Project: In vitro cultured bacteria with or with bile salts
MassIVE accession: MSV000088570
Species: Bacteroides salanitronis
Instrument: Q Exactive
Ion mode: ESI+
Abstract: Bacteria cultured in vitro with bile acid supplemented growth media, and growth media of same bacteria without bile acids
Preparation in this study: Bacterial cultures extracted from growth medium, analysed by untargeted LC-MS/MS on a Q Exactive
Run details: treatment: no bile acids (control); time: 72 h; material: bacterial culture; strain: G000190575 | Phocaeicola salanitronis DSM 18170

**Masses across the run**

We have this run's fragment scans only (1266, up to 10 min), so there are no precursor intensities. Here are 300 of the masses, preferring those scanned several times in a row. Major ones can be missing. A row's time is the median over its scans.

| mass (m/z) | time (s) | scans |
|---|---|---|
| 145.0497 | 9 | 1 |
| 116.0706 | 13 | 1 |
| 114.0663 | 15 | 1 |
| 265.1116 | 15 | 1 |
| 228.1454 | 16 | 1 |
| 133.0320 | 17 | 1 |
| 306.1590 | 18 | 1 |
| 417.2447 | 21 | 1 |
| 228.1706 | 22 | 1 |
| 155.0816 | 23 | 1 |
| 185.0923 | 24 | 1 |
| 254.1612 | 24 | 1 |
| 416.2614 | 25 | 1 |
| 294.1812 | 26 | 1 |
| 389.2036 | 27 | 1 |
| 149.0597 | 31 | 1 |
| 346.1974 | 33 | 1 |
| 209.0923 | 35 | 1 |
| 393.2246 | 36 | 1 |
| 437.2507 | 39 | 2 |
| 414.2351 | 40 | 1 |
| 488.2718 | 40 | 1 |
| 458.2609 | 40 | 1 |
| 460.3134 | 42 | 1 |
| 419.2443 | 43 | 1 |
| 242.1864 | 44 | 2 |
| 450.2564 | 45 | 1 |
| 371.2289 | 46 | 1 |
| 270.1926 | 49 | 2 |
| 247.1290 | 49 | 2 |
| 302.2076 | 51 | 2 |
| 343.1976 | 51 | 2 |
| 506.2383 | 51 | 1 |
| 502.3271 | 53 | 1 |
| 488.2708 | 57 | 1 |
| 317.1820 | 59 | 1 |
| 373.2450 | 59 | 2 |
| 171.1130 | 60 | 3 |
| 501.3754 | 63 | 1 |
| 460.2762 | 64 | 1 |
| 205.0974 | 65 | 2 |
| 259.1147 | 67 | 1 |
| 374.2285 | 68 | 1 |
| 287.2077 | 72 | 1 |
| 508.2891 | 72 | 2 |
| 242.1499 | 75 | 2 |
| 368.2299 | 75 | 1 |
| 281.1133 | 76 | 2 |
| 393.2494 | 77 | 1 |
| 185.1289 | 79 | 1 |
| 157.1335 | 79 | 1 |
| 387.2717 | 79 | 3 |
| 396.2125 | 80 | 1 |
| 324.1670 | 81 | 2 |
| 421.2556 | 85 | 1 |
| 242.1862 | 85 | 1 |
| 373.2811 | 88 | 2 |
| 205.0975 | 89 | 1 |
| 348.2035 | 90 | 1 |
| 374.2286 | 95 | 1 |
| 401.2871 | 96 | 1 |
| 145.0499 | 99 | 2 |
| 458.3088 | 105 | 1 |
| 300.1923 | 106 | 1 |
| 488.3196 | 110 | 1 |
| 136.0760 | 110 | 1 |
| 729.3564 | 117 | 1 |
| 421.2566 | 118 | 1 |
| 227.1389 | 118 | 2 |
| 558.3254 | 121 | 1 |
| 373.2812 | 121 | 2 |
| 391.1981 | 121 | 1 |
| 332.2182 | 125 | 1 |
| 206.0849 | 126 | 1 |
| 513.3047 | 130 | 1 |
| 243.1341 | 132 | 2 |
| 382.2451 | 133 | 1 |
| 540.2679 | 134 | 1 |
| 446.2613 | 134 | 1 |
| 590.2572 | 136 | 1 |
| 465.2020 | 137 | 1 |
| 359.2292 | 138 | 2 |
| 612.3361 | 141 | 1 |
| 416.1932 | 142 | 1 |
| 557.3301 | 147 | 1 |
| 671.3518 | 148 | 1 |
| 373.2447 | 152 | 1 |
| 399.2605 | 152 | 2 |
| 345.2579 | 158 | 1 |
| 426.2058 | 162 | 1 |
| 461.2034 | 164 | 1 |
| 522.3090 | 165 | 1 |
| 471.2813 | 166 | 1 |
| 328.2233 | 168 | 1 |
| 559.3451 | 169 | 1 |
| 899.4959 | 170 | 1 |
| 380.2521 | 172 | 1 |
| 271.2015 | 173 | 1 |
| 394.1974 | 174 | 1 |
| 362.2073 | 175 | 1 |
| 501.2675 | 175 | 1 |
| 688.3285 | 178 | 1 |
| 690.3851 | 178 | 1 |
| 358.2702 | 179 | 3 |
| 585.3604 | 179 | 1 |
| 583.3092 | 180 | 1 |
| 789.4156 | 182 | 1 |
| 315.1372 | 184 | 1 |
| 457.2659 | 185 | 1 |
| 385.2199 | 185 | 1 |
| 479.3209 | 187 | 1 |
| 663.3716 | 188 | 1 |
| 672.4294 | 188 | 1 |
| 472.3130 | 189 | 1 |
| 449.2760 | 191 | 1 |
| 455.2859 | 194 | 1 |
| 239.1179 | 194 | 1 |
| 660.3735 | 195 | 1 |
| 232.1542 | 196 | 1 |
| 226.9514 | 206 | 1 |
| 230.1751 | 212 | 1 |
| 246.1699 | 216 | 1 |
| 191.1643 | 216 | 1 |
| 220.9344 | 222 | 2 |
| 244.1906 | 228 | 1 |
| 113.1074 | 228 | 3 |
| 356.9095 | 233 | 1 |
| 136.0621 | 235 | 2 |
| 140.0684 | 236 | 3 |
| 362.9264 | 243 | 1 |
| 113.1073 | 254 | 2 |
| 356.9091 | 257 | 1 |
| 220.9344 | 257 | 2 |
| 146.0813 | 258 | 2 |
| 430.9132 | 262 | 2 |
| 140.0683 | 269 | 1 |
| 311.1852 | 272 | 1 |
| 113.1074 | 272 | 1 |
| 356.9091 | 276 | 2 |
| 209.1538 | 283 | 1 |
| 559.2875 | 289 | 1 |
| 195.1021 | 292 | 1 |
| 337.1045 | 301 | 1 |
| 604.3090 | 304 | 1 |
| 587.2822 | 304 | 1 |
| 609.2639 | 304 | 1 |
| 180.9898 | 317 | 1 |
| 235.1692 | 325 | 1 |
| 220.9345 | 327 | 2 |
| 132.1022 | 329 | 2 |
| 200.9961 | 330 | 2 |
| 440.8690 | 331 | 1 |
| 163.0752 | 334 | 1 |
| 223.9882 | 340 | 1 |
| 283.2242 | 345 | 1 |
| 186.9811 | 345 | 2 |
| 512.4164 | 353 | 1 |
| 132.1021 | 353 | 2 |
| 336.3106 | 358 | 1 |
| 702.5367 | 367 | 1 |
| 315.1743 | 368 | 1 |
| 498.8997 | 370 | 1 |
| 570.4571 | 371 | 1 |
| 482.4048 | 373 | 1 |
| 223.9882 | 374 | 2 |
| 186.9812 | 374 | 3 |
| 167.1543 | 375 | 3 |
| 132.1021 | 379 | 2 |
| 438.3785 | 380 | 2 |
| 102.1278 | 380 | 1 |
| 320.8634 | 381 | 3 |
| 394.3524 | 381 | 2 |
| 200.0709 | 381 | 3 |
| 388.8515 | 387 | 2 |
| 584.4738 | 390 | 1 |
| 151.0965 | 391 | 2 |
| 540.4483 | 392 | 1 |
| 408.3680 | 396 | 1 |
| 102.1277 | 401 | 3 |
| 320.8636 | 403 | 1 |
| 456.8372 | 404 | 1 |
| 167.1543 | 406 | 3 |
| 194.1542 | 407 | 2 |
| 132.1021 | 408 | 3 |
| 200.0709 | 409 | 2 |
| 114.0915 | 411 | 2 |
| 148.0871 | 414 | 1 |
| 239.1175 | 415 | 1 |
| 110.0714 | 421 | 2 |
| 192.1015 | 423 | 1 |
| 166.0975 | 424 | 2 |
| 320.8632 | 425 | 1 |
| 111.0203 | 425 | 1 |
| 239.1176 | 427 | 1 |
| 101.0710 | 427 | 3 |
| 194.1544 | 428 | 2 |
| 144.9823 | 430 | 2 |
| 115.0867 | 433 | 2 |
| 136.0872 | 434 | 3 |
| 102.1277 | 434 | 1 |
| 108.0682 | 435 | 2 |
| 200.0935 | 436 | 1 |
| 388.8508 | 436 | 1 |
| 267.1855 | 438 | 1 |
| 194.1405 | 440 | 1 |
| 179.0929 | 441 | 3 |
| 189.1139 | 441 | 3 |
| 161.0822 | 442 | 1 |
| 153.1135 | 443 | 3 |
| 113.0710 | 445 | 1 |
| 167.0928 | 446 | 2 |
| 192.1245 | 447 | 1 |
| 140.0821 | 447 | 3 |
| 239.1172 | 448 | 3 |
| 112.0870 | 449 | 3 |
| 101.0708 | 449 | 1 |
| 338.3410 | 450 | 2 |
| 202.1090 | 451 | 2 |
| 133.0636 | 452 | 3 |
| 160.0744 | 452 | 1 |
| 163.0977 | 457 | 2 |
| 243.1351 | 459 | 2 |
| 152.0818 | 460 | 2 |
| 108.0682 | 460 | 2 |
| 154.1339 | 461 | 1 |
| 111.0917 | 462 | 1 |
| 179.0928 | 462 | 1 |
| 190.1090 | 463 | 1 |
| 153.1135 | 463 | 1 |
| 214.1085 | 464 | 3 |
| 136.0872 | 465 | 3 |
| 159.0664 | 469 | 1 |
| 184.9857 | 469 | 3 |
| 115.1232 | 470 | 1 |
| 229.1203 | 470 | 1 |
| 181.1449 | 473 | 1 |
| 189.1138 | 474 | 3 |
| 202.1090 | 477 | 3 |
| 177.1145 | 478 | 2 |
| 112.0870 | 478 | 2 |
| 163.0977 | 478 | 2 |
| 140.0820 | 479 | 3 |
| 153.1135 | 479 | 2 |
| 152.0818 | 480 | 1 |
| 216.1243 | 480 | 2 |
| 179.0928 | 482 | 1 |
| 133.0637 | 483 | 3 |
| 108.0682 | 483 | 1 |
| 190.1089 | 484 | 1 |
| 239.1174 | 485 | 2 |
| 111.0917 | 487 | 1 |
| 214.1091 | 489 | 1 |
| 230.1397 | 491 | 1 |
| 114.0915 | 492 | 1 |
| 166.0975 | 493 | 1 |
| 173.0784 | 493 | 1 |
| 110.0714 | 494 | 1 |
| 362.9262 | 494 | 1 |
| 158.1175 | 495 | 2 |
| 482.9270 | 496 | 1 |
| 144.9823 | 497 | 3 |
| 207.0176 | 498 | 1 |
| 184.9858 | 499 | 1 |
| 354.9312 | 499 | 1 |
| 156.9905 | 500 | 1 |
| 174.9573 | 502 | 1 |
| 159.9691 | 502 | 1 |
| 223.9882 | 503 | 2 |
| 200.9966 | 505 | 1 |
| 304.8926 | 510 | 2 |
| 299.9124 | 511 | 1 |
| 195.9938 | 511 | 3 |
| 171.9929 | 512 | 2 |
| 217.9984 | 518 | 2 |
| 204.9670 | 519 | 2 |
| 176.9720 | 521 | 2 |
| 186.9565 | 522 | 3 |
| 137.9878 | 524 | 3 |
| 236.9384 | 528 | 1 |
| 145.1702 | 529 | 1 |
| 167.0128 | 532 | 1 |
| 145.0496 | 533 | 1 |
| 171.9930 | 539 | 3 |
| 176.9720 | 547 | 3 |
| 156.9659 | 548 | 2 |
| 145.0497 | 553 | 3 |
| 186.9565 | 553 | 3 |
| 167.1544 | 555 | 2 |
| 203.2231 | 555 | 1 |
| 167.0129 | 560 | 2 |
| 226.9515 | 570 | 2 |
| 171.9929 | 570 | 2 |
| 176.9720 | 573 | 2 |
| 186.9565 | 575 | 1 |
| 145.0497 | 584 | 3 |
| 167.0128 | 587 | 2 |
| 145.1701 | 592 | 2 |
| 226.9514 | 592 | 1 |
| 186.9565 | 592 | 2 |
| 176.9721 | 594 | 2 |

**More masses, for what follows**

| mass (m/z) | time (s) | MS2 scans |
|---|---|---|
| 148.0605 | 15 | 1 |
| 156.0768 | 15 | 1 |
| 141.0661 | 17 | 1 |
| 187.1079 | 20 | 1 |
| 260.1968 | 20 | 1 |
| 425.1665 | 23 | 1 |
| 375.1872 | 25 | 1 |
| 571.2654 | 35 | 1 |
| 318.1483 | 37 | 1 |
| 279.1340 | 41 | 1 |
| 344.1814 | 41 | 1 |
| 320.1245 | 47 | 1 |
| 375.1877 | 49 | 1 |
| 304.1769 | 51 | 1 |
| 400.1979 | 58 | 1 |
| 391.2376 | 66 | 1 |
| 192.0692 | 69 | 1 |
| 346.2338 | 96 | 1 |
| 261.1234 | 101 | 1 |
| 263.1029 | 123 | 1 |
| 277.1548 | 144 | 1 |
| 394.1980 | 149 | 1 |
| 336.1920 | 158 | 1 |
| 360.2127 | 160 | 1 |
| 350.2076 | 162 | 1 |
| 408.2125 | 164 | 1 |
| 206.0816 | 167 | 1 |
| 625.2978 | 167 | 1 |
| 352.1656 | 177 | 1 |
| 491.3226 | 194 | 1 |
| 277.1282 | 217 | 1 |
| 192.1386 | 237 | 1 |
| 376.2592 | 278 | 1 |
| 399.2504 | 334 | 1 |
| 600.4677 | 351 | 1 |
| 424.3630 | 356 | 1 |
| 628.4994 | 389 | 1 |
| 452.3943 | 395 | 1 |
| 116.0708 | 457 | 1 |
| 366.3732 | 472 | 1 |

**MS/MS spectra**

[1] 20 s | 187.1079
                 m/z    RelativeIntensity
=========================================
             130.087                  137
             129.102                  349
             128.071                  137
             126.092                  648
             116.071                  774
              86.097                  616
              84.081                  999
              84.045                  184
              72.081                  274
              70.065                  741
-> [M+H]+ of C8H14N2O3; a weak lead is Alanyl-proline, CC(N)C(=O)N1CCCC1C(=O)O or something close to it. Likely class: Carboxylic acids and derivatives.
Assigned peaks: 130.087 C6H12NO2+ loss of C2H3NO | 129.102 C6H13N2O+ loss of C2H2O2 | 128.071 C6H10NO2+ loss of C2H5NO | 126.092 C7H12NO+ loss of CH3NO2 | 116.071 C5H10NO2+ loss of C3H5NO | 86.097 C5H12N+ | 84.081 C5H10N+ | 84.045 C4H6NO+ | 72.081 C4H10N+ | 70.065 C4H8N+

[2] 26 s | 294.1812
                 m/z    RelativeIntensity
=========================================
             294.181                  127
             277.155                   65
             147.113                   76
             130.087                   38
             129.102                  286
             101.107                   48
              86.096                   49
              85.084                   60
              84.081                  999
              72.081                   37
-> [M+H]+ of C15H23N3O3; a weak lead is Lysylphenylalanine, NCCCCC(N)C(=O)NC(Cc1ccccc1)C(=O)O or something close to it. Likely class: Carboxylic acids and derivatives.
Assigned peaks: 294.181 C15H24N3O3+ precursor | 277.155 C15H21N2O3+ loss of NH3 | 147.113 C6H15N2O2+ | 129.102 C6H13N2O+ | 101.107 C5H13N2+ | 86.096 C5H12N+ | 84.081 C5H10N+

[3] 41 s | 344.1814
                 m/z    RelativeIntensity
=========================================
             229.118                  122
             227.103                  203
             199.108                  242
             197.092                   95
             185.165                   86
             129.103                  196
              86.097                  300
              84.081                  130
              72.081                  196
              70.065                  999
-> Likely Pro-Glu-Val, CC(C)C(NC(=O)C(CCC(=O)O)NC(=O)C1CCCN1)C(=O)O or a close isomer (C15H25N3O6, [M+H]+).
Assigned peaks: 229.118 C10H17N2O4+ | 227.103 C10H15N2O4+ | 199.108 C9H15N2O3+ | 197.092 C9H13N2O3+ | 185.165 C10H21N2O+ | 129.103 C6H13N2O+ | 86.097 C5H12N+ | 84.081 C5H10N+ | 72.081 C4H10N+ | 70.065 C4H8N+

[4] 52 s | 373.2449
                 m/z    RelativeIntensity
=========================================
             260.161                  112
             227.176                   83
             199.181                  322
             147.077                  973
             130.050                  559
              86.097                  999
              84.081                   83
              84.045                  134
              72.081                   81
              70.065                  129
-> [M+H]+ of C17H32N4O5; a weak lead is Ile-Ile-Gln, CCC(C)C(N)C(=O)NC(C(=O)NC(CCC(N)=O)C(=O)O)C(C)CC or something close to it.
Candidates for C17H32N4O5 [M+H]+, with the chance of each: 0.12 Ile-Ile-Gln, CCC(C)C(N)C(=O)NC(C(=O)NC(CCC(N)=O)C(=O)O)C(C)CC | 0.04 Ile-Leu-Gln, CCC(C)C(N)C(=O)NC(CC(C)C)C(=O)NC(CCC(N)=O)C(=O)O | 0.03 Leu-Leu-Gln, CC(C)CC(N)C(=O)NC(CC(C)C)C(=O)NC(CCC(N)=O)C(=O)O | 0.81 other
Assigned peaks: 260.161 C11H22N3O4+ | 227.176 C12H23N2O2+ | 199.181 C11H23N2O+ | 147.077 C5H11N2O3+ | 130.050 C5H8NO3+ | 86.097 C5H12N+ | 84.081 C5H10N+ | 84.045 C4H6NO+ | 72.081 C4H10N+ | 70.065 C4H8N+

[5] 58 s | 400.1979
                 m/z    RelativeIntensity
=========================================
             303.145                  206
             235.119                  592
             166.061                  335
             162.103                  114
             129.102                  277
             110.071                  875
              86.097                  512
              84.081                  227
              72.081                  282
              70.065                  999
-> Likely O=C(O)C(Cc1ccccc1)NC(=O)C(Cc1cnc[nH]1)NC(=O)C1CCCN1 or a close isomer (C20H25N5O4, [M+H]+). Likely class: Polypeptides.
Assigned peaks: 303.145 C15H19N4O3+ loss of C5H7NO | 235.119 C11H15N4O2+ | 166.061 C7H8N3O2+ | 162.103 C9H12N3+ | 129.102 C6H13N2O+ | 110.071 C5H8N3+ | 86.097 C5H12N+ | 84.081 C5H10N+ | 72.081 C4H10N+ | 70.065 C4H8N+

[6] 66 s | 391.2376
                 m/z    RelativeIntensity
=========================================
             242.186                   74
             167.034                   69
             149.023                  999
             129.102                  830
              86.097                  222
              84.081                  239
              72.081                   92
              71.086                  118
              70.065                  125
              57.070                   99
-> [M+H]+ of C17H34N4O4S; a weak lead is Leu-Lys-Met, CSCCC(NC(=O)C(CCCCN)NC(=O)C(N)CC(C)C)C(=O)O or something close to it. Likely class: Polypeptides.
Assigned peaks: 242.186 C12H24N3O2+ | 167.034 C8H7O4+ | 149.023 C8H5O3+ | 129.102 C6H13N2O+ | 86.097 C5H12N+ | 84.081 C5H10N+ | 72.081 C4H10N+ | 71.086 C5H11+ | 70.065 C4H8N+ | 57.070 C4H9+

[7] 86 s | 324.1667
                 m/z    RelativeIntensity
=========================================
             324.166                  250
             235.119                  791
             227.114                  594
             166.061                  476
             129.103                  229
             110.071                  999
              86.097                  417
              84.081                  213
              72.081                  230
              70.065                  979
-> [M+H]+ of C14H21N5O4; a weak lead is CC(NC(=O)C(Cc1cnc[nH]1)NC(=O)C1CCCN1)C(=O)O or something close to it.
Assigned peaks: 324.166 C14H22N5O4+ precursor | 235.119 C11H15N4O2+ loss of C3H7NO2 | 227.114 C9H15N4O3+ loss of C5H7NO | 166.061 C7H8N3O2+ | 129.103 C6H13N2O+ | 110.071 C5H8N3+ | 86.097 C5H12N+ | 84.081 C5H10N+ | 72.081 C4H10N+ | 70.065 C4H8N+

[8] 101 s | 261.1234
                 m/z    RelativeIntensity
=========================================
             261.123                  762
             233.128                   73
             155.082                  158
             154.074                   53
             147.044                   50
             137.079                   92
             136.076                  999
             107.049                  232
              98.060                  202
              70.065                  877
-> [M+H]+, C14H16N2O3, C12CCCN1C(=O)C(Cc1ccc(O)cc1)N=C2O, cyclo(tyrosyl-prolyl) [level 2]. Belongs to Carboxylic acids and derivatives.
Assigned peaks: 261.123 C14H17N2O3+ precursor | 233.128 C13H17N2O2+ loss of CO | 155.082 C7H11N2O2+ | 147.044 C9H7O2+ | 136.076 C8H10NO+ tyrosine immonium | 107.049 C7H7O+ hydroxybenzyl | 98.060 C5H8NO+ | 70.065 C4H8N+ pyrrolinium (proline/pyrrolidine immonium)

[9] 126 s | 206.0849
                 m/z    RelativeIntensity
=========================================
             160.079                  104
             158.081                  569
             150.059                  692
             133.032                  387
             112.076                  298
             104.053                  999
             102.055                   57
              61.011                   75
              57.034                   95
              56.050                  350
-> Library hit: CCC(=O)NC(CCSC)C(=O)O; C8H15NO3S; [M+H]+. No standard was run, so an isomer is possible.
Assigned peaks: 160.079 C7H14NOS+ loss of CH2O2 | 158.081 C7H12NO3+ loss of CH4S | 150.059 C5H12NO2S+ loss of C3H4O | 133.032 C5H9O2S+ loss of C3H7NO | 112.076 C6H10NO+ loss of C2H6O2S | 104.053 C4H10NS+ | 102.055 C4H8NO2+ | 61.011 C2H5S+ | 57.034 C3H5O+ | 56.050 C3H6N+

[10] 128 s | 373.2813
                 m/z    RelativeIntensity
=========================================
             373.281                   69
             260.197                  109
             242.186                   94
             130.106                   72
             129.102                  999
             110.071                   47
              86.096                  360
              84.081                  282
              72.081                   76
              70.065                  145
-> [M+H]+ of C18H36N4O4; a weak lead is Lys-Ile-Leu, CCC(C)C(NC(=O)C(N)CCCCN)C(=O)NC(CC(C)C)C(=O)O or something close to it. Likely class: Polypeptides.
Assigned peaks: 373.281 C18H37N4O4+ precursor | 260.197 C12H26N3O3+ | 242.186 C12H24N3O2+ | 129.102 C6H13N2O+ | 110.071 C5H8N3+ | 86.096 C5H12N+ | 84.081 C5H10N+ | 72.081 C4H10N+ | 70.065 C4H8N+

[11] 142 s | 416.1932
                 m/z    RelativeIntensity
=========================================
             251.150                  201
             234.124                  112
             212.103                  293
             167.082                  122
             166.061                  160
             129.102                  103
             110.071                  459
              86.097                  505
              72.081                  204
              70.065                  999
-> [M+H]+ of C20H25N5O5; a weak lead is NC(=O)CC(NC(=O)C1CCCN1)C(=O)NC(Cc1c[nH]c2ccccc12)C(=O)O or something close to it. Likely class: Carboxylic acids and derivatives.
Assigned peaks: 251.150 C12H19N4O2+ | 234.124 C12H16N3O2+ | 212.103 C9H14N3O3+ | 167.082 C8H11N2O2+ | 166.061 C7H8N3O2+ | 129.102 C6H13N2O+ | 110.071 C5H8N3+ | 86.097 C5H12N+ | 72.081 C4H10N+ | 70.065 C4H8N+

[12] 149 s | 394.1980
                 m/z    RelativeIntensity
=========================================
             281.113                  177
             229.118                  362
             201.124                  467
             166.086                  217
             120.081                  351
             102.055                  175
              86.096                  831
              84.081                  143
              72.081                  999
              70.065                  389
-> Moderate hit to Glu-Val-Phe, C(=O)(O)C(Cc1ccccc1)NC(=O)C(NC(=O)C(N)CCC(=O)O)C(C)C; C19H27N3O6 as [M+H]+. The formula is firmer than the structure.
Assigned peaks: 229.118 C10H17N2O4+ | 201.124 C9H17N2O3+ | 166.086 C9H12NO2+ | 120.081 C8H10N+ | 102.055 C4H8NO2+ | 86.096 C5H12N+ | 84.081 C5H10N+ | 72.081 C4H10N+ | 70.065 C4H8N+

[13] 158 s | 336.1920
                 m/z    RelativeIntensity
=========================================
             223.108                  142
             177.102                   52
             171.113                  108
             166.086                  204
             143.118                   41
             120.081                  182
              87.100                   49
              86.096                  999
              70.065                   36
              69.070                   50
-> [M+H]+ of C17H25N3O4; a weak lead is Ile-Gly-Phe, CCC(C)C(N)C(=O)NCC(=O)NC(Cc1ccccc1)C(=O)O or something close to it. Likely class: Polypeptides.
Assigned peaks: 223.108 C11H15N2O3+ | 177.102 C10H13N2O+ | 171.113 C8H15N2O2+ | 166.086 C9H12NO2+ | 143.118 C7H15N2O+ | 120.081 C8H10N+ | 86.096 C5H12N+ | 69.070 C5H9+

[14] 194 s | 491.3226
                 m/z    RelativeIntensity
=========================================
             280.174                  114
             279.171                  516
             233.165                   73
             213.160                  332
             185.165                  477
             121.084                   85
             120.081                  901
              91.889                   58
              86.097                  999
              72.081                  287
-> [M+H]+ of C26H42N4O5; a weak lead is CC(C)CC(N)C(=O)NC(CC(C)C)C(=O)NC(C(=O)NC(Cc1ccccc1)C(=O)O)C(C)C or something close to it. Likely class: Polypeptides.
Assigned peaks: 279.171 C15H23N2O3+ | 233.165 C14H21N2O+ | 213.160 C11H21N2O2+ | 185.165 C10H21N2O+ | 120.081 C8H10N+ | 86.097 C5H12N+ | 72.081 C4H10N+

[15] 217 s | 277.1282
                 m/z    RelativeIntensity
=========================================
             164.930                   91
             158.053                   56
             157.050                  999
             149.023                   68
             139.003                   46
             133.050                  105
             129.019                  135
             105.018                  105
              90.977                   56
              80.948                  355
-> Likely Triethyl citrate, CCOC(=O)CC(O)(CC(=O)OCC)C(=O)OCC (C12H20O7, [M+H]+). Likely class: Carboxylic acids and derivatives.
Candidates for C12H20O7 [M+H]+, with the chance of each: 0.84 Triethyl citrate, CCOC(=O)CC(O)(CC(=O)OCC)C(=O)OCC | 0.16 other
Assigned peaks: 157.050 C7H9O4+ | 149.023 C8H5O3+ | 133.050 C5H9O4+ | 129.019 C5H5O4+ | 105.018 C3H5O4+

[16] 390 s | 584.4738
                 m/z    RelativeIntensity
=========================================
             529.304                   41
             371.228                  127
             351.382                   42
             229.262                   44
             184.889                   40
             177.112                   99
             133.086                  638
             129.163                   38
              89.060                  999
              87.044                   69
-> [M+NH4]+ of C30H62O9; a weak lead is CCCCCCCCCCCCCCOCCOCCOCCOCCOCCOCCOCCOCCO or something close to it. Likely class: Organooxygen compounds.
Assigned peaks: 371.228 C16H35O9+ | 177.112 C8H17O4+ | 133.086 C6H13O3+ | 89.060 C4H9O2+ | 87.044 C4H7O2+

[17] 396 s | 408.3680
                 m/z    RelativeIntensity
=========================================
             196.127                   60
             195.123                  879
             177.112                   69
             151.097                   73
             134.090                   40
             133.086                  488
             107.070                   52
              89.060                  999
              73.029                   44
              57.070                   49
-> [M+NH4]+ of C22H46O5; a weak lead is 2-[2-[2-(2-tetradecoxyethoxy)ethoxy]ethoxy]ethanol, CCCCCCCCCCCCCCOCCOCCOCCOCCO or something close to it. Likely class: Organooxygen compounds.
Assigned peaks: 195.123 C8H19O5+ | 151.097 C6H15O4+ | 107.070 C4H11O3+ | 73.029 C3H5O2+ | 57.070 C4H9+

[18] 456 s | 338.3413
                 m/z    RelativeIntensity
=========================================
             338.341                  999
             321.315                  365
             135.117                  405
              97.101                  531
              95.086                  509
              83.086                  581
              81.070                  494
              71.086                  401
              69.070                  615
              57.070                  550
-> [M+H]+ of FA 22:1 amide, C22H43NO; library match, given at the level the spectrum supports. Double-bond position and branching are not determined. Compound class: fatty acid amide.
Assigned peaks: 338.341 C22H44NO+ precursor | 321.315 C22H41O+ loss of NH3 | 135.117 C10H15+ | 97.101 C7H13+ | 95.086 C7H11+ | 83.086 C6H11+ | 81.070 C6H9+ | 71.086 C5H11+ | 69.070 C5H9+ | 57.070 C4H9+

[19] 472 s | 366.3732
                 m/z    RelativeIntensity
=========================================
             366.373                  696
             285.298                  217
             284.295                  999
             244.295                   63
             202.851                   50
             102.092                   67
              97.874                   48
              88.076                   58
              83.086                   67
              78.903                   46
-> Likely N-cyclohexyloctadecanamide, CCCCCCCCCCCCCCCCCC(=O)NC1CCCCC1 or a close isomer (C24H47NO, [M+H]+). Likely class: Fatty Acyls.
Assigned peaks: 366.373 C24H48NO+ precursor | 284.295 C18H38NO+ loss of C6H10 | 102.092 C5H12NO+ | 88.076 C4H10NO+ | 83.086 C6H11+

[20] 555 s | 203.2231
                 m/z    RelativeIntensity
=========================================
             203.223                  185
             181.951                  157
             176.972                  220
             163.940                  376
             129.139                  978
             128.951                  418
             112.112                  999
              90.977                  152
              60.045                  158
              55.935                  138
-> Likely Spermine, NCCCNCCCCNCCCN (C10H26N4, [M+H]+). Much of the strong signal is not assigned to this ion.

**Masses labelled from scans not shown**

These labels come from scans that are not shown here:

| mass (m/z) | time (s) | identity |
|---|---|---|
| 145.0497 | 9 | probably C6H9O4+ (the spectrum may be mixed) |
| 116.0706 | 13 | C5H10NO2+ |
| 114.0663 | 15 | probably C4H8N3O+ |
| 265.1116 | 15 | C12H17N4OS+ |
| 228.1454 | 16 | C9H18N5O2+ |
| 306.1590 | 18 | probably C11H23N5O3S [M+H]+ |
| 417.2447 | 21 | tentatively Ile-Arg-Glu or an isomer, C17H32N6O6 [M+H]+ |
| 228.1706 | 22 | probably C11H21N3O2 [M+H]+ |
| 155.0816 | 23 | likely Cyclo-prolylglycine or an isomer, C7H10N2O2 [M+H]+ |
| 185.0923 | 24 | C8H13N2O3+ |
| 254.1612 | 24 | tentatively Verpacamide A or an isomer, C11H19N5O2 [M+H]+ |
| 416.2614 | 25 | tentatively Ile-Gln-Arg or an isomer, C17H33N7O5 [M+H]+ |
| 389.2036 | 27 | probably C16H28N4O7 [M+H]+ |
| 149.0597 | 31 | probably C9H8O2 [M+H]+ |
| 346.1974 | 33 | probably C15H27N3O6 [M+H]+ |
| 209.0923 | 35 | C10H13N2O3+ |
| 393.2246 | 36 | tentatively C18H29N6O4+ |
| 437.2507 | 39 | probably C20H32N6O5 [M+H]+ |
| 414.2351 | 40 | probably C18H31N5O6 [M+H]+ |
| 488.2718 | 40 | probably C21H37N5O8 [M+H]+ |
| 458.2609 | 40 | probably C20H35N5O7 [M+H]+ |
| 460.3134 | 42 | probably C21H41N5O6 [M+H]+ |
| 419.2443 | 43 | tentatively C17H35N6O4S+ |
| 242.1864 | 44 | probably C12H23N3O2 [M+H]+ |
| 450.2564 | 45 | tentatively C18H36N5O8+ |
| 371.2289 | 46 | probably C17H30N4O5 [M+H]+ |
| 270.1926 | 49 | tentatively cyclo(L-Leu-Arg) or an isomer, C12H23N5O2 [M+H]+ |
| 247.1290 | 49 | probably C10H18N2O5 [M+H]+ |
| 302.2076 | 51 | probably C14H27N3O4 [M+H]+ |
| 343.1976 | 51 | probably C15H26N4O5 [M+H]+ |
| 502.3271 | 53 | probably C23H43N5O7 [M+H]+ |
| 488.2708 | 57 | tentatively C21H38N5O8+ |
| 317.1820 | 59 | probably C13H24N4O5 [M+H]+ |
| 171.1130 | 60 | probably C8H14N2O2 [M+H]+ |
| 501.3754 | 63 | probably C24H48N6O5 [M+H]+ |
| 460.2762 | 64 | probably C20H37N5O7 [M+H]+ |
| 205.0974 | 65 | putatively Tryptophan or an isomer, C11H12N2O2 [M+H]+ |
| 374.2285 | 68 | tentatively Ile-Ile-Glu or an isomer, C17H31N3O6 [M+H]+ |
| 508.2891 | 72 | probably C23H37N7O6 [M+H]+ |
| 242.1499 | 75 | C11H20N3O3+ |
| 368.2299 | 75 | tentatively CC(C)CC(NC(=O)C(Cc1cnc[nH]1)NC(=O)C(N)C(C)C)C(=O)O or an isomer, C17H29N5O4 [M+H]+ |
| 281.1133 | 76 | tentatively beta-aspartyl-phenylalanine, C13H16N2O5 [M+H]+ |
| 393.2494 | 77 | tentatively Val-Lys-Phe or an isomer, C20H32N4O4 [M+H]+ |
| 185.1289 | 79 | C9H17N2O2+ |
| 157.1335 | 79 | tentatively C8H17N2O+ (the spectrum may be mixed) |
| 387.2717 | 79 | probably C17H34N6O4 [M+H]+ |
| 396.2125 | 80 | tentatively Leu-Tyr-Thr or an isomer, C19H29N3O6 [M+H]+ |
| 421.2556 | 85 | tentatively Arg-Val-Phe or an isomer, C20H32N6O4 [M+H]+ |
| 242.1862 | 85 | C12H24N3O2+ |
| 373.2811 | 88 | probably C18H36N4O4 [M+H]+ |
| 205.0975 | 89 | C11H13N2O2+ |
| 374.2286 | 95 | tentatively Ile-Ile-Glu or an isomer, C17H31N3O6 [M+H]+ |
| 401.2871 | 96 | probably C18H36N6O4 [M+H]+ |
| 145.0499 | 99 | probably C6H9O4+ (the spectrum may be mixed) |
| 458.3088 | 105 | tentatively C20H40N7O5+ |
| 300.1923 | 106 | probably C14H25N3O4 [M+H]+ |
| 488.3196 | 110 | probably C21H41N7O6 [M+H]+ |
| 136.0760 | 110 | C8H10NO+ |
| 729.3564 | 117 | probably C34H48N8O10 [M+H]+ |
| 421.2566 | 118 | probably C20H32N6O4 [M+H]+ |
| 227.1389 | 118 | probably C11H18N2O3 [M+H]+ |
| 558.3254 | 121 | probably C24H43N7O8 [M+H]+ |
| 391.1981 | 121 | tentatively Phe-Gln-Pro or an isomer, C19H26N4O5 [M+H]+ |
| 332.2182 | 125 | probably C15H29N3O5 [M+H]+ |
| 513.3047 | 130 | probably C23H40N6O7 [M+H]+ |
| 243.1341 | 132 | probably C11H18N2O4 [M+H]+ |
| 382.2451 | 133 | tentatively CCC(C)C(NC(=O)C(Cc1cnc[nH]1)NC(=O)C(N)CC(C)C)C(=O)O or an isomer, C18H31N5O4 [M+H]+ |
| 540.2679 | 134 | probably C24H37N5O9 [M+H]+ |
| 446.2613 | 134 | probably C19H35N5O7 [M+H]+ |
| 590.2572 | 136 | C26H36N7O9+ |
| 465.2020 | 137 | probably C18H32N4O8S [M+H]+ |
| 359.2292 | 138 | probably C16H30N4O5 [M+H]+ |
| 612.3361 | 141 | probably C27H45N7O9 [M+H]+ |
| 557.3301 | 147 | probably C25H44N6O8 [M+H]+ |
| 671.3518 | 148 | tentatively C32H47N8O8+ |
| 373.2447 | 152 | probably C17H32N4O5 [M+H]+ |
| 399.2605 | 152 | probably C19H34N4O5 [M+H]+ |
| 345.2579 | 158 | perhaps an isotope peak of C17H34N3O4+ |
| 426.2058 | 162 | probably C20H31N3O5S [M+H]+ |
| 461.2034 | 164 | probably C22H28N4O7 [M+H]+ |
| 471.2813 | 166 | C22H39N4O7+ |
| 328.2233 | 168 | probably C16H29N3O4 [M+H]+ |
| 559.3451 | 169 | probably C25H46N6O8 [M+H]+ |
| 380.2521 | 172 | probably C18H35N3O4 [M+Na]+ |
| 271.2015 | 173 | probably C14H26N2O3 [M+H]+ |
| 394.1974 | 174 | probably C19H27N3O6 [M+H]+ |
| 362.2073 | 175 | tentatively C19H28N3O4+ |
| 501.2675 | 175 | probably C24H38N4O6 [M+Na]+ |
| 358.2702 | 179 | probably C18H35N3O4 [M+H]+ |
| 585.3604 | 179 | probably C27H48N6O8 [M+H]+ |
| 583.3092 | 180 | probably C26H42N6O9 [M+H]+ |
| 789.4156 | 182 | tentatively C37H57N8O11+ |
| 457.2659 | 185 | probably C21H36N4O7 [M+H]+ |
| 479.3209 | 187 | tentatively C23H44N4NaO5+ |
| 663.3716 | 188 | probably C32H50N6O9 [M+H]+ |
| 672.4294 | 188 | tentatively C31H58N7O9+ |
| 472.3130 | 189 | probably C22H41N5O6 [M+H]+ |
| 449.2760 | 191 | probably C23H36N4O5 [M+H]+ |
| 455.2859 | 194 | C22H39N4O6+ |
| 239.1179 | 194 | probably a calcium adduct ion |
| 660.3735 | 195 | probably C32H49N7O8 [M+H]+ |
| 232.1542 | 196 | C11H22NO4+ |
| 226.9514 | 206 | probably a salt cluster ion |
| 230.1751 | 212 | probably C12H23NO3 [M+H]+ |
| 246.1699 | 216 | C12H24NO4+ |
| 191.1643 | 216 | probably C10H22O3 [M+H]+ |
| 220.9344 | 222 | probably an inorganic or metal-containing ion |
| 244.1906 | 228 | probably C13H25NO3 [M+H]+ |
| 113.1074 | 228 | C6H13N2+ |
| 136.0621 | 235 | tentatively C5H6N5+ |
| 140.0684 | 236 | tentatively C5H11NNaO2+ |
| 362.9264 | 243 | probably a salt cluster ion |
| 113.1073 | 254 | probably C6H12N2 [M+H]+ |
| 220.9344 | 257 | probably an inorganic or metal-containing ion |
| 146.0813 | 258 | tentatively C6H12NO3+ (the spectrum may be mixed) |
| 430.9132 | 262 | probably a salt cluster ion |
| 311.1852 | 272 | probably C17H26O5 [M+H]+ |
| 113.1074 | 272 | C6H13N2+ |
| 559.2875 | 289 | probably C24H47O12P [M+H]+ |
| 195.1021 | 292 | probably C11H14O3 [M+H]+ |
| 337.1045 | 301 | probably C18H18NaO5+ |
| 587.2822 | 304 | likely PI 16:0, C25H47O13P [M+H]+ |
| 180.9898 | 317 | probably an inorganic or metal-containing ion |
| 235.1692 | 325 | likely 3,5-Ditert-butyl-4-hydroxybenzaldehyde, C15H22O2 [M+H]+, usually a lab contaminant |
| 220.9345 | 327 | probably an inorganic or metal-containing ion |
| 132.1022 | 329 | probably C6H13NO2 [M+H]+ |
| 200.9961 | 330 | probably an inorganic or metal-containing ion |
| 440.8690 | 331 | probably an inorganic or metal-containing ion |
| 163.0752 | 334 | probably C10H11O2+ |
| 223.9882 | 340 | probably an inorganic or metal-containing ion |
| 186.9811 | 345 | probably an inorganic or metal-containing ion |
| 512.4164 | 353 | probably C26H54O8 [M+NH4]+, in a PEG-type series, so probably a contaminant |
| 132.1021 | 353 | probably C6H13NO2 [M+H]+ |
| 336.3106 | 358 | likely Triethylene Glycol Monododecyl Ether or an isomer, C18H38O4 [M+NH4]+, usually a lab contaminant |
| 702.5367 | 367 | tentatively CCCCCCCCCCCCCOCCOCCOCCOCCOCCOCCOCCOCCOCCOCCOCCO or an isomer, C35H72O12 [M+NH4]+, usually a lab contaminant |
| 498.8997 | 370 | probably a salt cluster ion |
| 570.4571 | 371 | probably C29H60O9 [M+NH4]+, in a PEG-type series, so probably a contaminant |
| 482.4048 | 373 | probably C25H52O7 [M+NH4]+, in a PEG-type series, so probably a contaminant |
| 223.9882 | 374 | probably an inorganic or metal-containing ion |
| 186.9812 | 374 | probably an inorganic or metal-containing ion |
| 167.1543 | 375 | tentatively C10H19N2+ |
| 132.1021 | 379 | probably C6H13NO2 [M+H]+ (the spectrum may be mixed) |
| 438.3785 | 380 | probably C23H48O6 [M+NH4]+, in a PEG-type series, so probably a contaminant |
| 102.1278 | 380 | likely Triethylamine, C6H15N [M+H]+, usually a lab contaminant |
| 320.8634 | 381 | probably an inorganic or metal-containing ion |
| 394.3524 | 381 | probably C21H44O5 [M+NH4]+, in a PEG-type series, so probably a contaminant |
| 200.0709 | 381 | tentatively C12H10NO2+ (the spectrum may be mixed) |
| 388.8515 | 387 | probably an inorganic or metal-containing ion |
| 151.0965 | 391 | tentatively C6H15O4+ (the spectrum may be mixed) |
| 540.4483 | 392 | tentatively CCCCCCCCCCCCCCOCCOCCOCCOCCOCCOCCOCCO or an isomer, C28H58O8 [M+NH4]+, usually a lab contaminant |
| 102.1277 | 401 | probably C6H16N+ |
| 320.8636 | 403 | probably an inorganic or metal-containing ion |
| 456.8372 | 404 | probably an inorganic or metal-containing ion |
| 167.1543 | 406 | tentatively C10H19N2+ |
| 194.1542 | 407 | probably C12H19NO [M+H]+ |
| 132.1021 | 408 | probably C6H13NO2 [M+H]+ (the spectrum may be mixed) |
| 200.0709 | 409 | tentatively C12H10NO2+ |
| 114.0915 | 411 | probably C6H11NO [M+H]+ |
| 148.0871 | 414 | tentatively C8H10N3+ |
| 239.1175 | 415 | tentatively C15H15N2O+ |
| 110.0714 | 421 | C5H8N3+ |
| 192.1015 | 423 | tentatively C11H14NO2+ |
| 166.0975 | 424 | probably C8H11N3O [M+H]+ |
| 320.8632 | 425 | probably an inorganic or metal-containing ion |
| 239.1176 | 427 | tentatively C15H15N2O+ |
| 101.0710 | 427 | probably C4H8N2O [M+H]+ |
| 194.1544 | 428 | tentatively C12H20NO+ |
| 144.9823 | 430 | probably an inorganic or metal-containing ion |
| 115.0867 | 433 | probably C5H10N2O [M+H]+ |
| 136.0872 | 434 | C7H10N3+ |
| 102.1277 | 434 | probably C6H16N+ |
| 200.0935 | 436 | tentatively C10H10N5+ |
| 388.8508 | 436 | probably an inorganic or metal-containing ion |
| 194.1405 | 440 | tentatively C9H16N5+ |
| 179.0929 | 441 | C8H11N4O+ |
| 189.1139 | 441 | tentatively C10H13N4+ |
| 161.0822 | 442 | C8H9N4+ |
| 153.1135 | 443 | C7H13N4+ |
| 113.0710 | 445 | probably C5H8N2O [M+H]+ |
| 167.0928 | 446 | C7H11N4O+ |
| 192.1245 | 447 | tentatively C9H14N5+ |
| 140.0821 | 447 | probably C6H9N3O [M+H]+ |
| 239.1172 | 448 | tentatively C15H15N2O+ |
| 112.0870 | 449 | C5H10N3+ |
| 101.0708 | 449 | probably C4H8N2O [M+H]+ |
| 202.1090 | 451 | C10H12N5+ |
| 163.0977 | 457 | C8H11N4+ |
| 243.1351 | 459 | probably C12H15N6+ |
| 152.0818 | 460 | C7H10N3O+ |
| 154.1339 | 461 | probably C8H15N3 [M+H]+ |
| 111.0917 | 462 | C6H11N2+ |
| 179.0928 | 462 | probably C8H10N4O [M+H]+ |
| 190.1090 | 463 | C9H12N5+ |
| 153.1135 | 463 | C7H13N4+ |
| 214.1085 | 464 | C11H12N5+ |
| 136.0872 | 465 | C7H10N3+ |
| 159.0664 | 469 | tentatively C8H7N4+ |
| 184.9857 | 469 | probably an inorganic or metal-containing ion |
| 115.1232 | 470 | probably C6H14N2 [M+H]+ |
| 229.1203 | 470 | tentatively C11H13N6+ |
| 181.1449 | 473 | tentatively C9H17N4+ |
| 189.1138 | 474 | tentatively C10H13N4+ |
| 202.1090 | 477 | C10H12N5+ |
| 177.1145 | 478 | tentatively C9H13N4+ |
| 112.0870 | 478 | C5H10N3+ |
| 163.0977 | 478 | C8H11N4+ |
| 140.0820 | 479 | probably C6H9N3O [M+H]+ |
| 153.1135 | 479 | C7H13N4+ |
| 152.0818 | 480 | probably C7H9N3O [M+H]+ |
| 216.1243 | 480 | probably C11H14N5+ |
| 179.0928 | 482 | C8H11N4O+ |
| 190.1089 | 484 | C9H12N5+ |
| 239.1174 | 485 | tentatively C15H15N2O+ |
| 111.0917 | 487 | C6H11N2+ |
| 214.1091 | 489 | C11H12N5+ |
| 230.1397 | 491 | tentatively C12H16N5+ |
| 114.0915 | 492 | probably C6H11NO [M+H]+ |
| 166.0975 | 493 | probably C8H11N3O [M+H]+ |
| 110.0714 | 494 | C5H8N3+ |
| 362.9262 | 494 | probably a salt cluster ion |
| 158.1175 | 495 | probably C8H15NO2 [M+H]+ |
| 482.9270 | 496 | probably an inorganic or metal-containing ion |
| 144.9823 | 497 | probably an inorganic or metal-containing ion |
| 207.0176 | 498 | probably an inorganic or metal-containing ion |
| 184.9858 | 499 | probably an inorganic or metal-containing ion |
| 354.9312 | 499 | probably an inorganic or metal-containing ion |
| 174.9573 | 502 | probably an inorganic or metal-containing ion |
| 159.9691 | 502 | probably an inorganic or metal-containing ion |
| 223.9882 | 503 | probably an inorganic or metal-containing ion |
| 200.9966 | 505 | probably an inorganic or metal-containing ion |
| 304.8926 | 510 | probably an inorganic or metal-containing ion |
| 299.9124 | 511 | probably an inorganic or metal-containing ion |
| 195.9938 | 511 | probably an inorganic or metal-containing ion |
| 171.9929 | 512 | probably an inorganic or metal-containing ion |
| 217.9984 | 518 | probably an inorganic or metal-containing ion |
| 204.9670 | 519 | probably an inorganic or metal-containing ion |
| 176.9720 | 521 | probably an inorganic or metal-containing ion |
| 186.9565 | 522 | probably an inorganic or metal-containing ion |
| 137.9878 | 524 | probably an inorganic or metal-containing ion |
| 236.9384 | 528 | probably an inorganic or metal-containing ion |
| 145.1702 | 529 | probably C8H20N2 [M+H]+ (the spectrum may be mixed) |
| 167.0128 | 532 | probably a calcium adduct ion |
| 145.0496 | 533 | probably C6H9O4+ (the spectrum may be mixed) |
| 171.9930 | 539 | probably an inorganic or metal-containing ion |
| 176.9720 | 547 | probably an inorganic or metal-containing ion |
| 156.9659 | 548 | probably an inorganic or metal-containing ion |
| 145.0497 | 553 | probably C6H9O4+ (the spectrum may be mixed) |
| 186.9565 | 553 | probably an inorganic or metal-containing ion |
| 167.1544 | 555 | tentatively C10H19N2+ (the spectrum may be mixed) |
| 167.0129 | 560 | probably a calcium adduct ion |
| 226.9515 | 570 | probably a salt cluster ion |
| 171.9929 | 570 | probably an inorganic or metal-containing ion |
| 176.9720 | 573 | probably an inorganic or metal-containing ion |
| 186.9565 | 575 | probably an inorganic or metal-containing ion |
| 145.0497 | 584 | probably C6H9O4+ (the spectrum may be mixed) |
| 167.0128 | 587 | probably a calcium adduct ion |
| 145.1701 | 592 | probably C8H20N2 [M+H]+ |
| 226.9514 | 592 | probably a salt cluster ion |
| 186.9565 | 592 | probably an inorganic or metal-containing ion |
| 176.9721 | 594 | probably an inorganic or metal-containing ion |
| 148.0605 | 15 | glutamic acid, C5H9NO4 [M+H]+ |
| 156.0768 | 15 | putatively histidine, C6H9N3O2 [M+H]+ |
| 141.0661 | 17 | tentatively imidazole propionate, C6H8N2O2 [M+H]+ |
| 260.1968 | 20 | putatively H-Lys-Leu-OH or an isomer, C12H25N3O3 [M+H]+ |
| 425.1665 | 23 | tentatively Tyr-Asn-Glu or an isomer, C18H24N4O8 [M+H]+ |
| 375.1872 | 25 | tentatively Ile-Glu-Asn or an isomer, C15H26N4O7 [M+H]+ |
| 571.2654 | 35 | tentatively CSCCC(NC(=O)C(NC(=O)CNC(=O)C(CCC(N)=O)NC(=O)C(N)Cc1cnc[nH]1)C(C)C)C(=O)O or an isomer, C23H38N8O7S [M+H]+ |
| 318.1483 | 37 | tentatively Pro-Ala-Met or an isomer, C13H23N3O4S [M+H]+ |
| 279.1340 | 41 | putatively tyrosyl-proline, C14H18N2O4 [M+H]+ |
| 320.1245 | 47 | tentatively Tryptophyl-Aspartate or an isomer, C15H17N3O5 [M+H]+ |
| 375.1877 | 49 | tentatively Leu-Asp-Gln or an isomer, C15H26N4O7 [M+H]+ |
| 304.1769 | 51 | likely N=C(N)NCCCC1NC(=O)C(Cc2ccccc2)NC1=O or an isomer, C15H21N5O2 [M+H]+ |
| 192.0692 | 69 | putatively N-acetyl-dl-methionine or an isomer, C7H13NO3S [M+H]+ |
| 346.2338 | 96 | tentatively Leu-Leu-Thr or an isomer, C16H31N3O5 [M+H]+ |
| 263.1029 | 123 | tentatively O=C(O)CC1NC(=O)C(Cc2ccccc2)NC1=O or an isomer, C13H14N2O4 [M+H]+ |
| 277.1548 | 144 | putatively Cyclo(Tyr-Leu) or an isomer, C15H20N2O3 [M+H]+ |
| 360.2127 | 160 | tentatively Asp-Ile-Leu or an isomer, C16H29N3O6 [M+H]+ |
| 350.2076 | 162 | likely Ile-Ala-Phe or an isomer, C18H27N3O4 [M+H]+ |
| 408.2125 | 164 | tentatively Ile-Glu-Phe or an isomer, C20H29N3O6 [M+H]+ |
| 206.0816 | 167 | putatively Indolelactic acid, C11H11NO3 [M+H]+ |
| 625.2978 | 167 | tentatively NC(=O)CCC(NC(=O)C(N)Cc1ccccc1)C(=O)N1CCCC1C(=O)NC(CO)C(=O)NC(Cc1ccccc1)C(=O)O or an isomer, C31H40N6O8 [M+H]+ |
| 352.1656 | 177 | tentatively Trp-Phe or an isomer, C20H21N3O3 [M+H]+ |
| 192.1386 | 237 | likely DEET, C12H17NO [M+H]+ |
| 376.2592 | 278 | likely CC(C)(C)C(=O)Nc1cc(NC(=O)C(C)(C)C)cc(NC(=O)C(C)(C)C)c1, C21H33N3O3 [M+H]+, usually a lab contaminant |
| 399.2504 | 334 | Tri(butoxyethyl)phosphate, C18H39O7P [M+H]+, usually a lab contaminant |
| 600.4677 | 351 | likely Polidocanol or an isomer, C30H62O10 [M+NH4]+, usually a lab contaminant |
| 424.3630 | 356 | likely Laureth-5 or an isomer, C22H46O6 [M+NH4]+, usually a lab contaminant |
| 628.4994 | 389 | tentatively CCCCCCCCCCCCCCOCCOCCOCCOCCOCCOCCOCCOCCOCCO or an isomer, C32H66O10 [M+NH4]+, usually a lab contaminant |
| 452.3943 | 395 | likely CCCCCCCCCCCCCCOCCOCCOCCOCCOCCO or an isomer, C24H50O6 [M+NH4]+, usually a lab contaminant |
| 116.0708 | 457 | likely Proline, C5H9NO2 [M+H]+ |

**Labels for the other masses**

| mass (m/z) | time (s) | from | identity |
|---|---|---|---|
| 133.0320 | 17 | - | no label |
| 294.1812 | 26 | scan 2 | tentatively Lysylphenylalanine or an isomer, C15H23N3O3 [M+H]+ |
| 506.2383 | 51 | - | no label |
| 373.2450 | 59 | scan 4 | tentatively Ile-Ile-Gln or an isomer, C17H32N4O5 [M+H]+ |
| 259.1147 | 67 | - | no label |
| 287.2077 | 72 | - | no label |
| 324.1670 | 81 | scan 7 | tentatively CC(NC(=O)C(Cc1cnc[nH]1)NC(=O)C1CCCN1)C(=O)O or an isomer, C14H21N5O4 [M+H]+ |
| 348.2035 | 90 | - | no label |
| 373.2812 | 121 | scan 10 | tentatively Lys-Ile-Leu or an isomer, C18H36N4O4 [M+H]+ |
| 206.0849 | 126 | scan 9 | putatively CCC(=O)NC(CCSC)C(=O)O, C8H15NO3S [M+H]+ |
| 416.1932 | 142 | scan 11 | tentatively NC(=O)CC(NC(=O)C1CCCN1)C(=O)NC(Cc1c[nH]c2ccccc12)C(=O)O or an isomer, C20H25N5O5 [M+H]+ |
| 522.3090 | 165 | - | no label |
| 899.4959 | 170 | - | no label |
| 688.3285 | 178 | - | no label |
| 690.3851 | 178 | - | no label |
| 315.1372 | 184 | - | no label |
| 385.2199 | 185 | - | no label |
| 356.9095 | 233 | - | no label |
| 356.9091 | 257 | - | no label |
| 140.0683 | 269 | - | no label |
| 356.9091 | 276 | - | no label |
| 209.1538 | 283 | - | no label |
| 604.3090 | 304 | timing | probably [M+NH4]+ of the molecule that gives 587.2822 (likely PI 16:0) |
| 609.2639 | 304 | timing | probably [M+Na]+ of the molecule that gives 587.2822 (likely PI 16:0) |
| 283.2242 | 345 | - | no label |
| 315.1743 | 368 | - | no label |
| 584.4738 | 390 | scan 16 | tentatively CCCCCCCCCCCCCCOCCOCCOCCOCCOCCOCCOCCOCCO or an isomer, C30H62O9 [M+NH4]+, usually a lab contaminant |
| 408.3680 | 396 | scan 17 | tentatively 2-[2-[2-(2-tetradecoxyethoxy)ethoxy]ethoxy]ethanol or an isomer, C22H46O5 [M+NH4]+, usually a lab contaminant |
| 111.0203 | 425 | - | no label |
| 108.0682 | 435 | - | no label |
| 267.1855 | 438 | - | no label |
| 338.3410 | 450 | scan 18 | putatively FA 22:1 amide, C22H43NO [M+H]+, usually a lab contaminant |
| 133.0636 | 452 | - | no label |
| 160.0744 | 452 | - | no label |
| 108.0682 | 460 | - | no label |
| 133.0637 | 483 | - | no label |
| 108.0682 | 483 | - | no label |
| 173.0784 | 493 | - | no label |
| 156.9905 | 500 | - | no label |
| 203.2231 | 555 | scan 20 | likely Spermine, C10H26N4 [M+H]+ (the spectrum may be mixed) |
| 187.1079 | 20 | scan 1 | tentatively Alanyl-proline or an isomer, C8H14N2O3 [M+H]+ |
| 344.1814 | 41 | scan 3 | likely Pro-Glu-Val or an isomer, C15H25N3O6 [M+H]+ |
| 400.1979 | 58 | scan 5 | likely O=C(O)C(Cc1ccccc1)NC(=O)C(Cc1cnc[nH]1)NC(=O)C1CCCN1 or an isomer, C20H25N5O4 [M+H]+ |
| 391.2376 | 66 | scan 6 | tentatively Leu-Lys-Met or an isomer, C17H34N4O4S [M+H]+ |
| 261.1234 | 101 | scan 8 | putatively cyclo(tyrosyl-prolyl), C14H16N2O3 [M+H]+ |
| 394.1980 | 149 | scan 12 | tentatively Glu-Val-Phe or an isomer, C19H27N3O6 [M+H]+ |
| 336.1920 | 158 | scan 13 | tentatively Ile-Gly-Phe or an isomer, C17H25N3O4 [M+H]+ |
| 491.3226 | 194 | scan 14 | tentatively CC(C)CC(N)C(=O)NC(CC(C)C)C(=O)NC(C(=O)NC(Cc1ccccc1)C(=O)O)C(C)C or an isomer, C26H42N4O5 [M+H]+ |
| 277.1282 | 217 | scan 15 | likely Triethyl citrate, C12H20O7 [M+H]+, usually a lab contaminant |
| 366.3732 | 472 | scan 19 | likely N-cyclohexyloctadecanamide or an isomer, C24H47NO [M+H]+, usually a lab contaminant |

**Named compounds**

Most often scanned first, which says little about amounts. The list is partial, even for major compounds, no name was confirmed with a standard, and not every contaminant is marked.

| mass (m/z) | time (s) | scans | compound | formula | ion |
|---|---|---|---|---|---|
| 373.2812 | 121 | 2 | tentatively Lys-Ile-Leu or an isomer | C18H36N4O4 | [M+H]+ |
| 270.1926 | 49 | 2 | tentatively cyclo(L-Leu-Arg) or an isomer | C12H23N5O2 | [M+H]+ |
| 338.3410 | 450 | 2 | putatively FA 22:1 amide, usually a lab contaminant | C22H43NO | [M+H]+ |
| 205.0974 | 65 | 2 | putatively Tryptophan or an isomer | C11H12N2O2 | [M+H]+ |
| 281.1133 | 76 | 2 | tentatively beta-aspartyl-phenylalanine | C13H16N2O5 | [M+H]+ |
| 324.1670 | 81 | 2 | tentatively CC(NC(=O)C(Cc1cnc[nH]1)NC(=O)C1CCCN1)C(=O)O or an isomer | C14H21N5O4 | [M+H]+ |
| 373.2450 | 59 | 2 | tentatively Ile-Ile-Gln or an isomer | C17H32N4O5 | [M+H]+ |
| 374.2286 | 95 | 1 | tentatively Ile-Ile-Glu or an isomer | C17H31N3O6 | [M+H]+ |
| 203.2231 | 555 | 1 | likely Spermine (the spectrum may be mixed) | C10H26N4 | [M+H]+ |
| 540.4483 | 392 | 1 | tentatively CCCCCCCCCCCCCCOCCOCCOCCOCCOCCOCCOCCO or an isomer, usually a lab contaminant | C28H58O8 | [M+NH4]+ |
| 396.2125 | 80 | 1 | tentatively Leu-Tyr-Thr or an isomer | C19H29N3O6 | [M+H]+ |
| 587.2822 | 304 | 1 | likely PI 16:0 | C25H47O13P | [M+H]+ |
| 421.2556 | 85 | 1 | tentatively Arg-Val-Phe or an isomer | C20H32N6O4 | [M+H]+ |
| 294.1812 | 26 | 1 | tentatively Lysylphenylalanine or an isomer | C15H23N3O3 | [M+H]+ |
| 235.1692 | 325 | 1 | likely 3,5-Ditert-butyl-4-hydroxybenzaldehyde, usually a lab contaminant | C15H22O2 | [M+H]+ |
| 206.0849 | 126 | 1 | putatively CCC(=O)NC(CCSC)C(=O)O | C8H15NO3S | [M+H]+ |
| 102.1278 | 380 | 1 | likely Triethylamine, usually a lab contaminant | C6H15N | [M+H]+ |
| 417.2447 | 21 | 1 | tentatively Ile-Arg-Glu or an isomer | C17H32N6O6 | [M+H]+ |
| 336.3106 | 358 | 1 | likely Triethylene Glycol Monododecyl Ether or an isomer, usually a lab contaminant | C18H38O4 | [M+NH4]+ |
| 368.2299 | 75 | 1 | tentatively CC(C)CC(NC(=O)C(Cc1cnc[nH]1)NC(=O)C(N)C(C)C)C(=O)O or an isomer | C17H29N5O4 | [M+H]+ |
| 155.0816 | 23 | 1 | likely Cyclo-prolylglycine or an isomer | C7H10N2O2 | [M+H]+ |
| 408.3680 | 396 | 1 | tentatively 2-[2-[2-(2-tetradecoxyethoxy)ethoxy]ethoxy]ethanol or an isomer, usually a lab contaminant | C22H46O5 | [M+NH4]+ |
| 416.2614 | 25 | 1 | tentatively Ile-Gln-Arg or an isomer | C17H33N7O5 | [M+H]+ |
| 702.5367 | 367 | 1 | tentatively CCCCCCCCCCCCCOCCOCCOCCOCCOCCOCCOCCOCCOCCOCCOCCO or an isomer, usually a lab contaminant | C35H72O12 | [M+NH4]+ |
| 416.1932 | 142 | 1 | tentatively NC(=O)CC(NC(=O)C1CCCN1)C(=O)NC(Cc1c[nH]c2ccccc12)C(=O)O or an isomer | C20H25N5O5 | [M+H]+ |
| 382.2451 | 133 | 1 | tentatively CCC(C)C(NC(=O)C(Cc1cnc[nH]1)NC(=O)C(N)CC(C)C)C(=O)O or an isomer | C18H31N5O4 | [M+H]+ |
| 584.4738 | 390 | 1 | tentatively CCCCCCCCCCCCCCOCCOCCOCCOCCOCCOCCOCCOCCO or an isomer, usually a lab contaminant | C30H62O9 | [M+NH4]+ |
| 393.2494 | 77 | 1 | tentatively Val-Lys-Phe or an isomer | C20H32N4O4 | [M+H]+ |
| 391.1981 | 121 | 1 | tentatively Phe-Gln-Pro or an isomer | C19H26N4O5 | [M+H]+ |
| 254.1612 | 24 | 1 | tentatively Verpacamide A or an isomer | C11H19N5O2 | [M+H]+ |
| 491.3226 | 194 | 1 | tentatively CC(C)CC(N)C(=O)NC(CC(C)C)C(=O)NC(C(=O)NC(Cc1ccccc1)C(=O)O)C(C)C or an isomer | C26H42N4O5 | [M+H]+ |
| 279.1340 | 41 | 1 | putatively tyrosyl-proline | C14H18N2O4 | [M+H]+ |
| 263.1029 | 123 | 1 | tentatively O=C(O)CC1NC(=O)C(Cc2ccccc2)NC1=O or an isomer | C13H14N2O4 | [M+H]+ |
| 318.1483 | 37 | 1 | tentatively Pro-Ala-Met or an isomer | C13H23N3O4S | [M+H]+ |
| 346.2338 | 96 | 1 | tentatively Leu-Leu-Thr or an isomer | C16H31N3O5 | [M+H]+ |
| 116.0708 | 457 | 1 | likely Proline | C5H9NO2 | [M+H]+ |
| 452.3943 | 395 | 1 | likely CCCCCCCCCCCCCCOCCOCCOCCOCCOCCO or an isomer, usually a lab contaminant | C24H50O6 | [M+NH4]+ |
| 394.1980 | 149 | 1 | tentatively Glu-Val-Phe or an isomer | C19H27N3O6 | [M+H]+ |
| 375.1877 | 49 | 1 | tentatively Leu-Asp-Gln or an isomer | C15H26N4O7 | [M+H]+ |
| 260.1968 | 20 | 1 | putatively H-Lys-Leu-OH or an isomer | C12H25N3O3 | [M+H]+ |
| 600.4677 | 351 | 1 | likely Polidocanol or an isomer, usually a lab contaminant | C30H62O10 | [M+NH4]+ |
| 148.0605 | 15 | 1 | glutamic acid | C5H9NO4 | [M+H]+ |
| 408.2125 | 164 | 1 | tentatively Ile-Glu-Phe or an isomer | C20H29N3O6 | [M+H]+ |
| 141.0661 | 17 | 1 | tentatively imidazole propionate | C6H8N2O2 | [M+H]+ |
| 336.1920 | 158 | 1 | tentatively Ile-Gly-Phe or an isomer | C17H25N3O4 | [M+H]+ |
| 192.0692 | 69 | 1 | putatively N-acetyl-dl-methionine or an isomer | C7H13NO3S | [M+H]+ |
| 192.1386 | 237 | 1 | likely DEET | C12H17NO | [M+H]+ |
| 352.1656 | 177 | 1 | tentatively Trp-Phe or an isomer | C20H21N3O3 | [M+H]+ |
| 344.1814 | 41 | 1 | likely Pro-Glu-Val or an isomer | C15H25N3O6 | [M+H]+ |
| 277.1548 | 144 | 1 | putatively Cyclo(Tyr-Leu) or an isomer | C15H20N2O3 | [M+H]+ |
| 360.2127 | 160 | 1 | tentatively Asp-Ile-Leu or an isomer | C16H29N3O6 | [M+H]+ |
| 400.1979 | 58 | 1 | likely O=C(O)C(Cc1ccccc1)NC(=O)C(Cc1cnc[nH]1)NC(=O)C1CCCN1 or an isomer | C20H25N5O4 | [M+H]+ |
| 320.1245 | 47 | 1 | tentatively Tryptophyl-Aspartate or an isomer | C15H17N3O5 | [M+H]+ |
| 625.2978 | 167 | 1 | tentatively NC(=O)CCC(NC(=O)C(N)Cc1ccccc1)C(=O)N1CCCC1C(=O)NC(CO)C(=O)NC(Cc1ccccc1)C(=O)O or an isomer | C31H40N6O8 | [M+H]+ |
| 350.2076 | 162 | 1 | likely Ile-Ala-Phe or an isomer | C18H27N3O4 | [M+H]+ |
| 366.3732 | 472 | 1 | likely N-cyclohexyloctadecanamide or an isomer, usually a lab contaminant | C24H47NO | [M+H]+ |
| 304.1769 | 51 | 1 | likely N=C(N)NCCCC1NC(=O)C(Cc2ccccc2)NC1=O or an isomer | C15H21N5O2 | [M+H]+ |
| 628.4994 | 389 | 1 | tentatively CCCCCCCCCCCCCCOCCOCCOCCOCCOCCOCCOCCOCCOCCO or an isomer, usually a lab contaminant | C32H66O10 | [M+NH4]+ |
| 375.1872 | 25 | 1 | tentatively Ile-Glu-Asn or an isomer | C15H26N4O7 | [M+H]+ |
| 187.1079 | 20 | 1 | tentatively Alanyl-proline or an isomer | C8H14N2O3 | [M+H]+ |
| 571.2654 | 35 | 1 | tentatively CSCCC(NC(=O)C(NC(=O)CNC(=O)C(CCC(N)=O)NC(=O)C(N)Cc1cnc[nH]1)C(C)C)C(=O)O or an isomer | C23H38N8O7S | [M+H]+ |
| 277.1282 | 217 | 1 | likely Triethyl citrate, usually a lab contaminant | C12H20O7 | [M+H]+ |
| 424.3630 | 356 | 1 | likely Laureth-5 or an isomer, usually a lab contaminant | C22H46O6 | [M+NH4]+ |
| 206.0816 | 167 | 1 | putatively Indolelactic acid | C11H11NO3 | [M+H]+ |
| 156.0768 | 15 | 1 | putatively histidine | C6H9N3O2 | [M+H]+ |
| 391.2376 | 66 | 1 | tentatively Leu-Lys-Met or an isomer | C17H34N4O4S | [M+H]+ |
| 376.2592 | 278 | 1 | likely CC(C)(C)C(=O)Nc1cc(NC(=O)C(C)(C)C)cc(NC(=O)C(C)(C)C)c1, usually a lab contaminant | C21H33N3O3 | [M+H]+ |
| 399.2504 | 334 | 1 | Tri(butoxyethyl)phosphate, usually a lab contaminant | C18H39O7P | [M+H]+ |
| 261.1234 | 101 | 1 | putatively cyclo(tyrosyl-prolyl) | C14H16N2O3 | [M+H]+ |
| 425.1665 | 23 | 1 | tentatively Tyr-Asn-Glu or an isomer | C18H24N4O8 | [M+H]+ |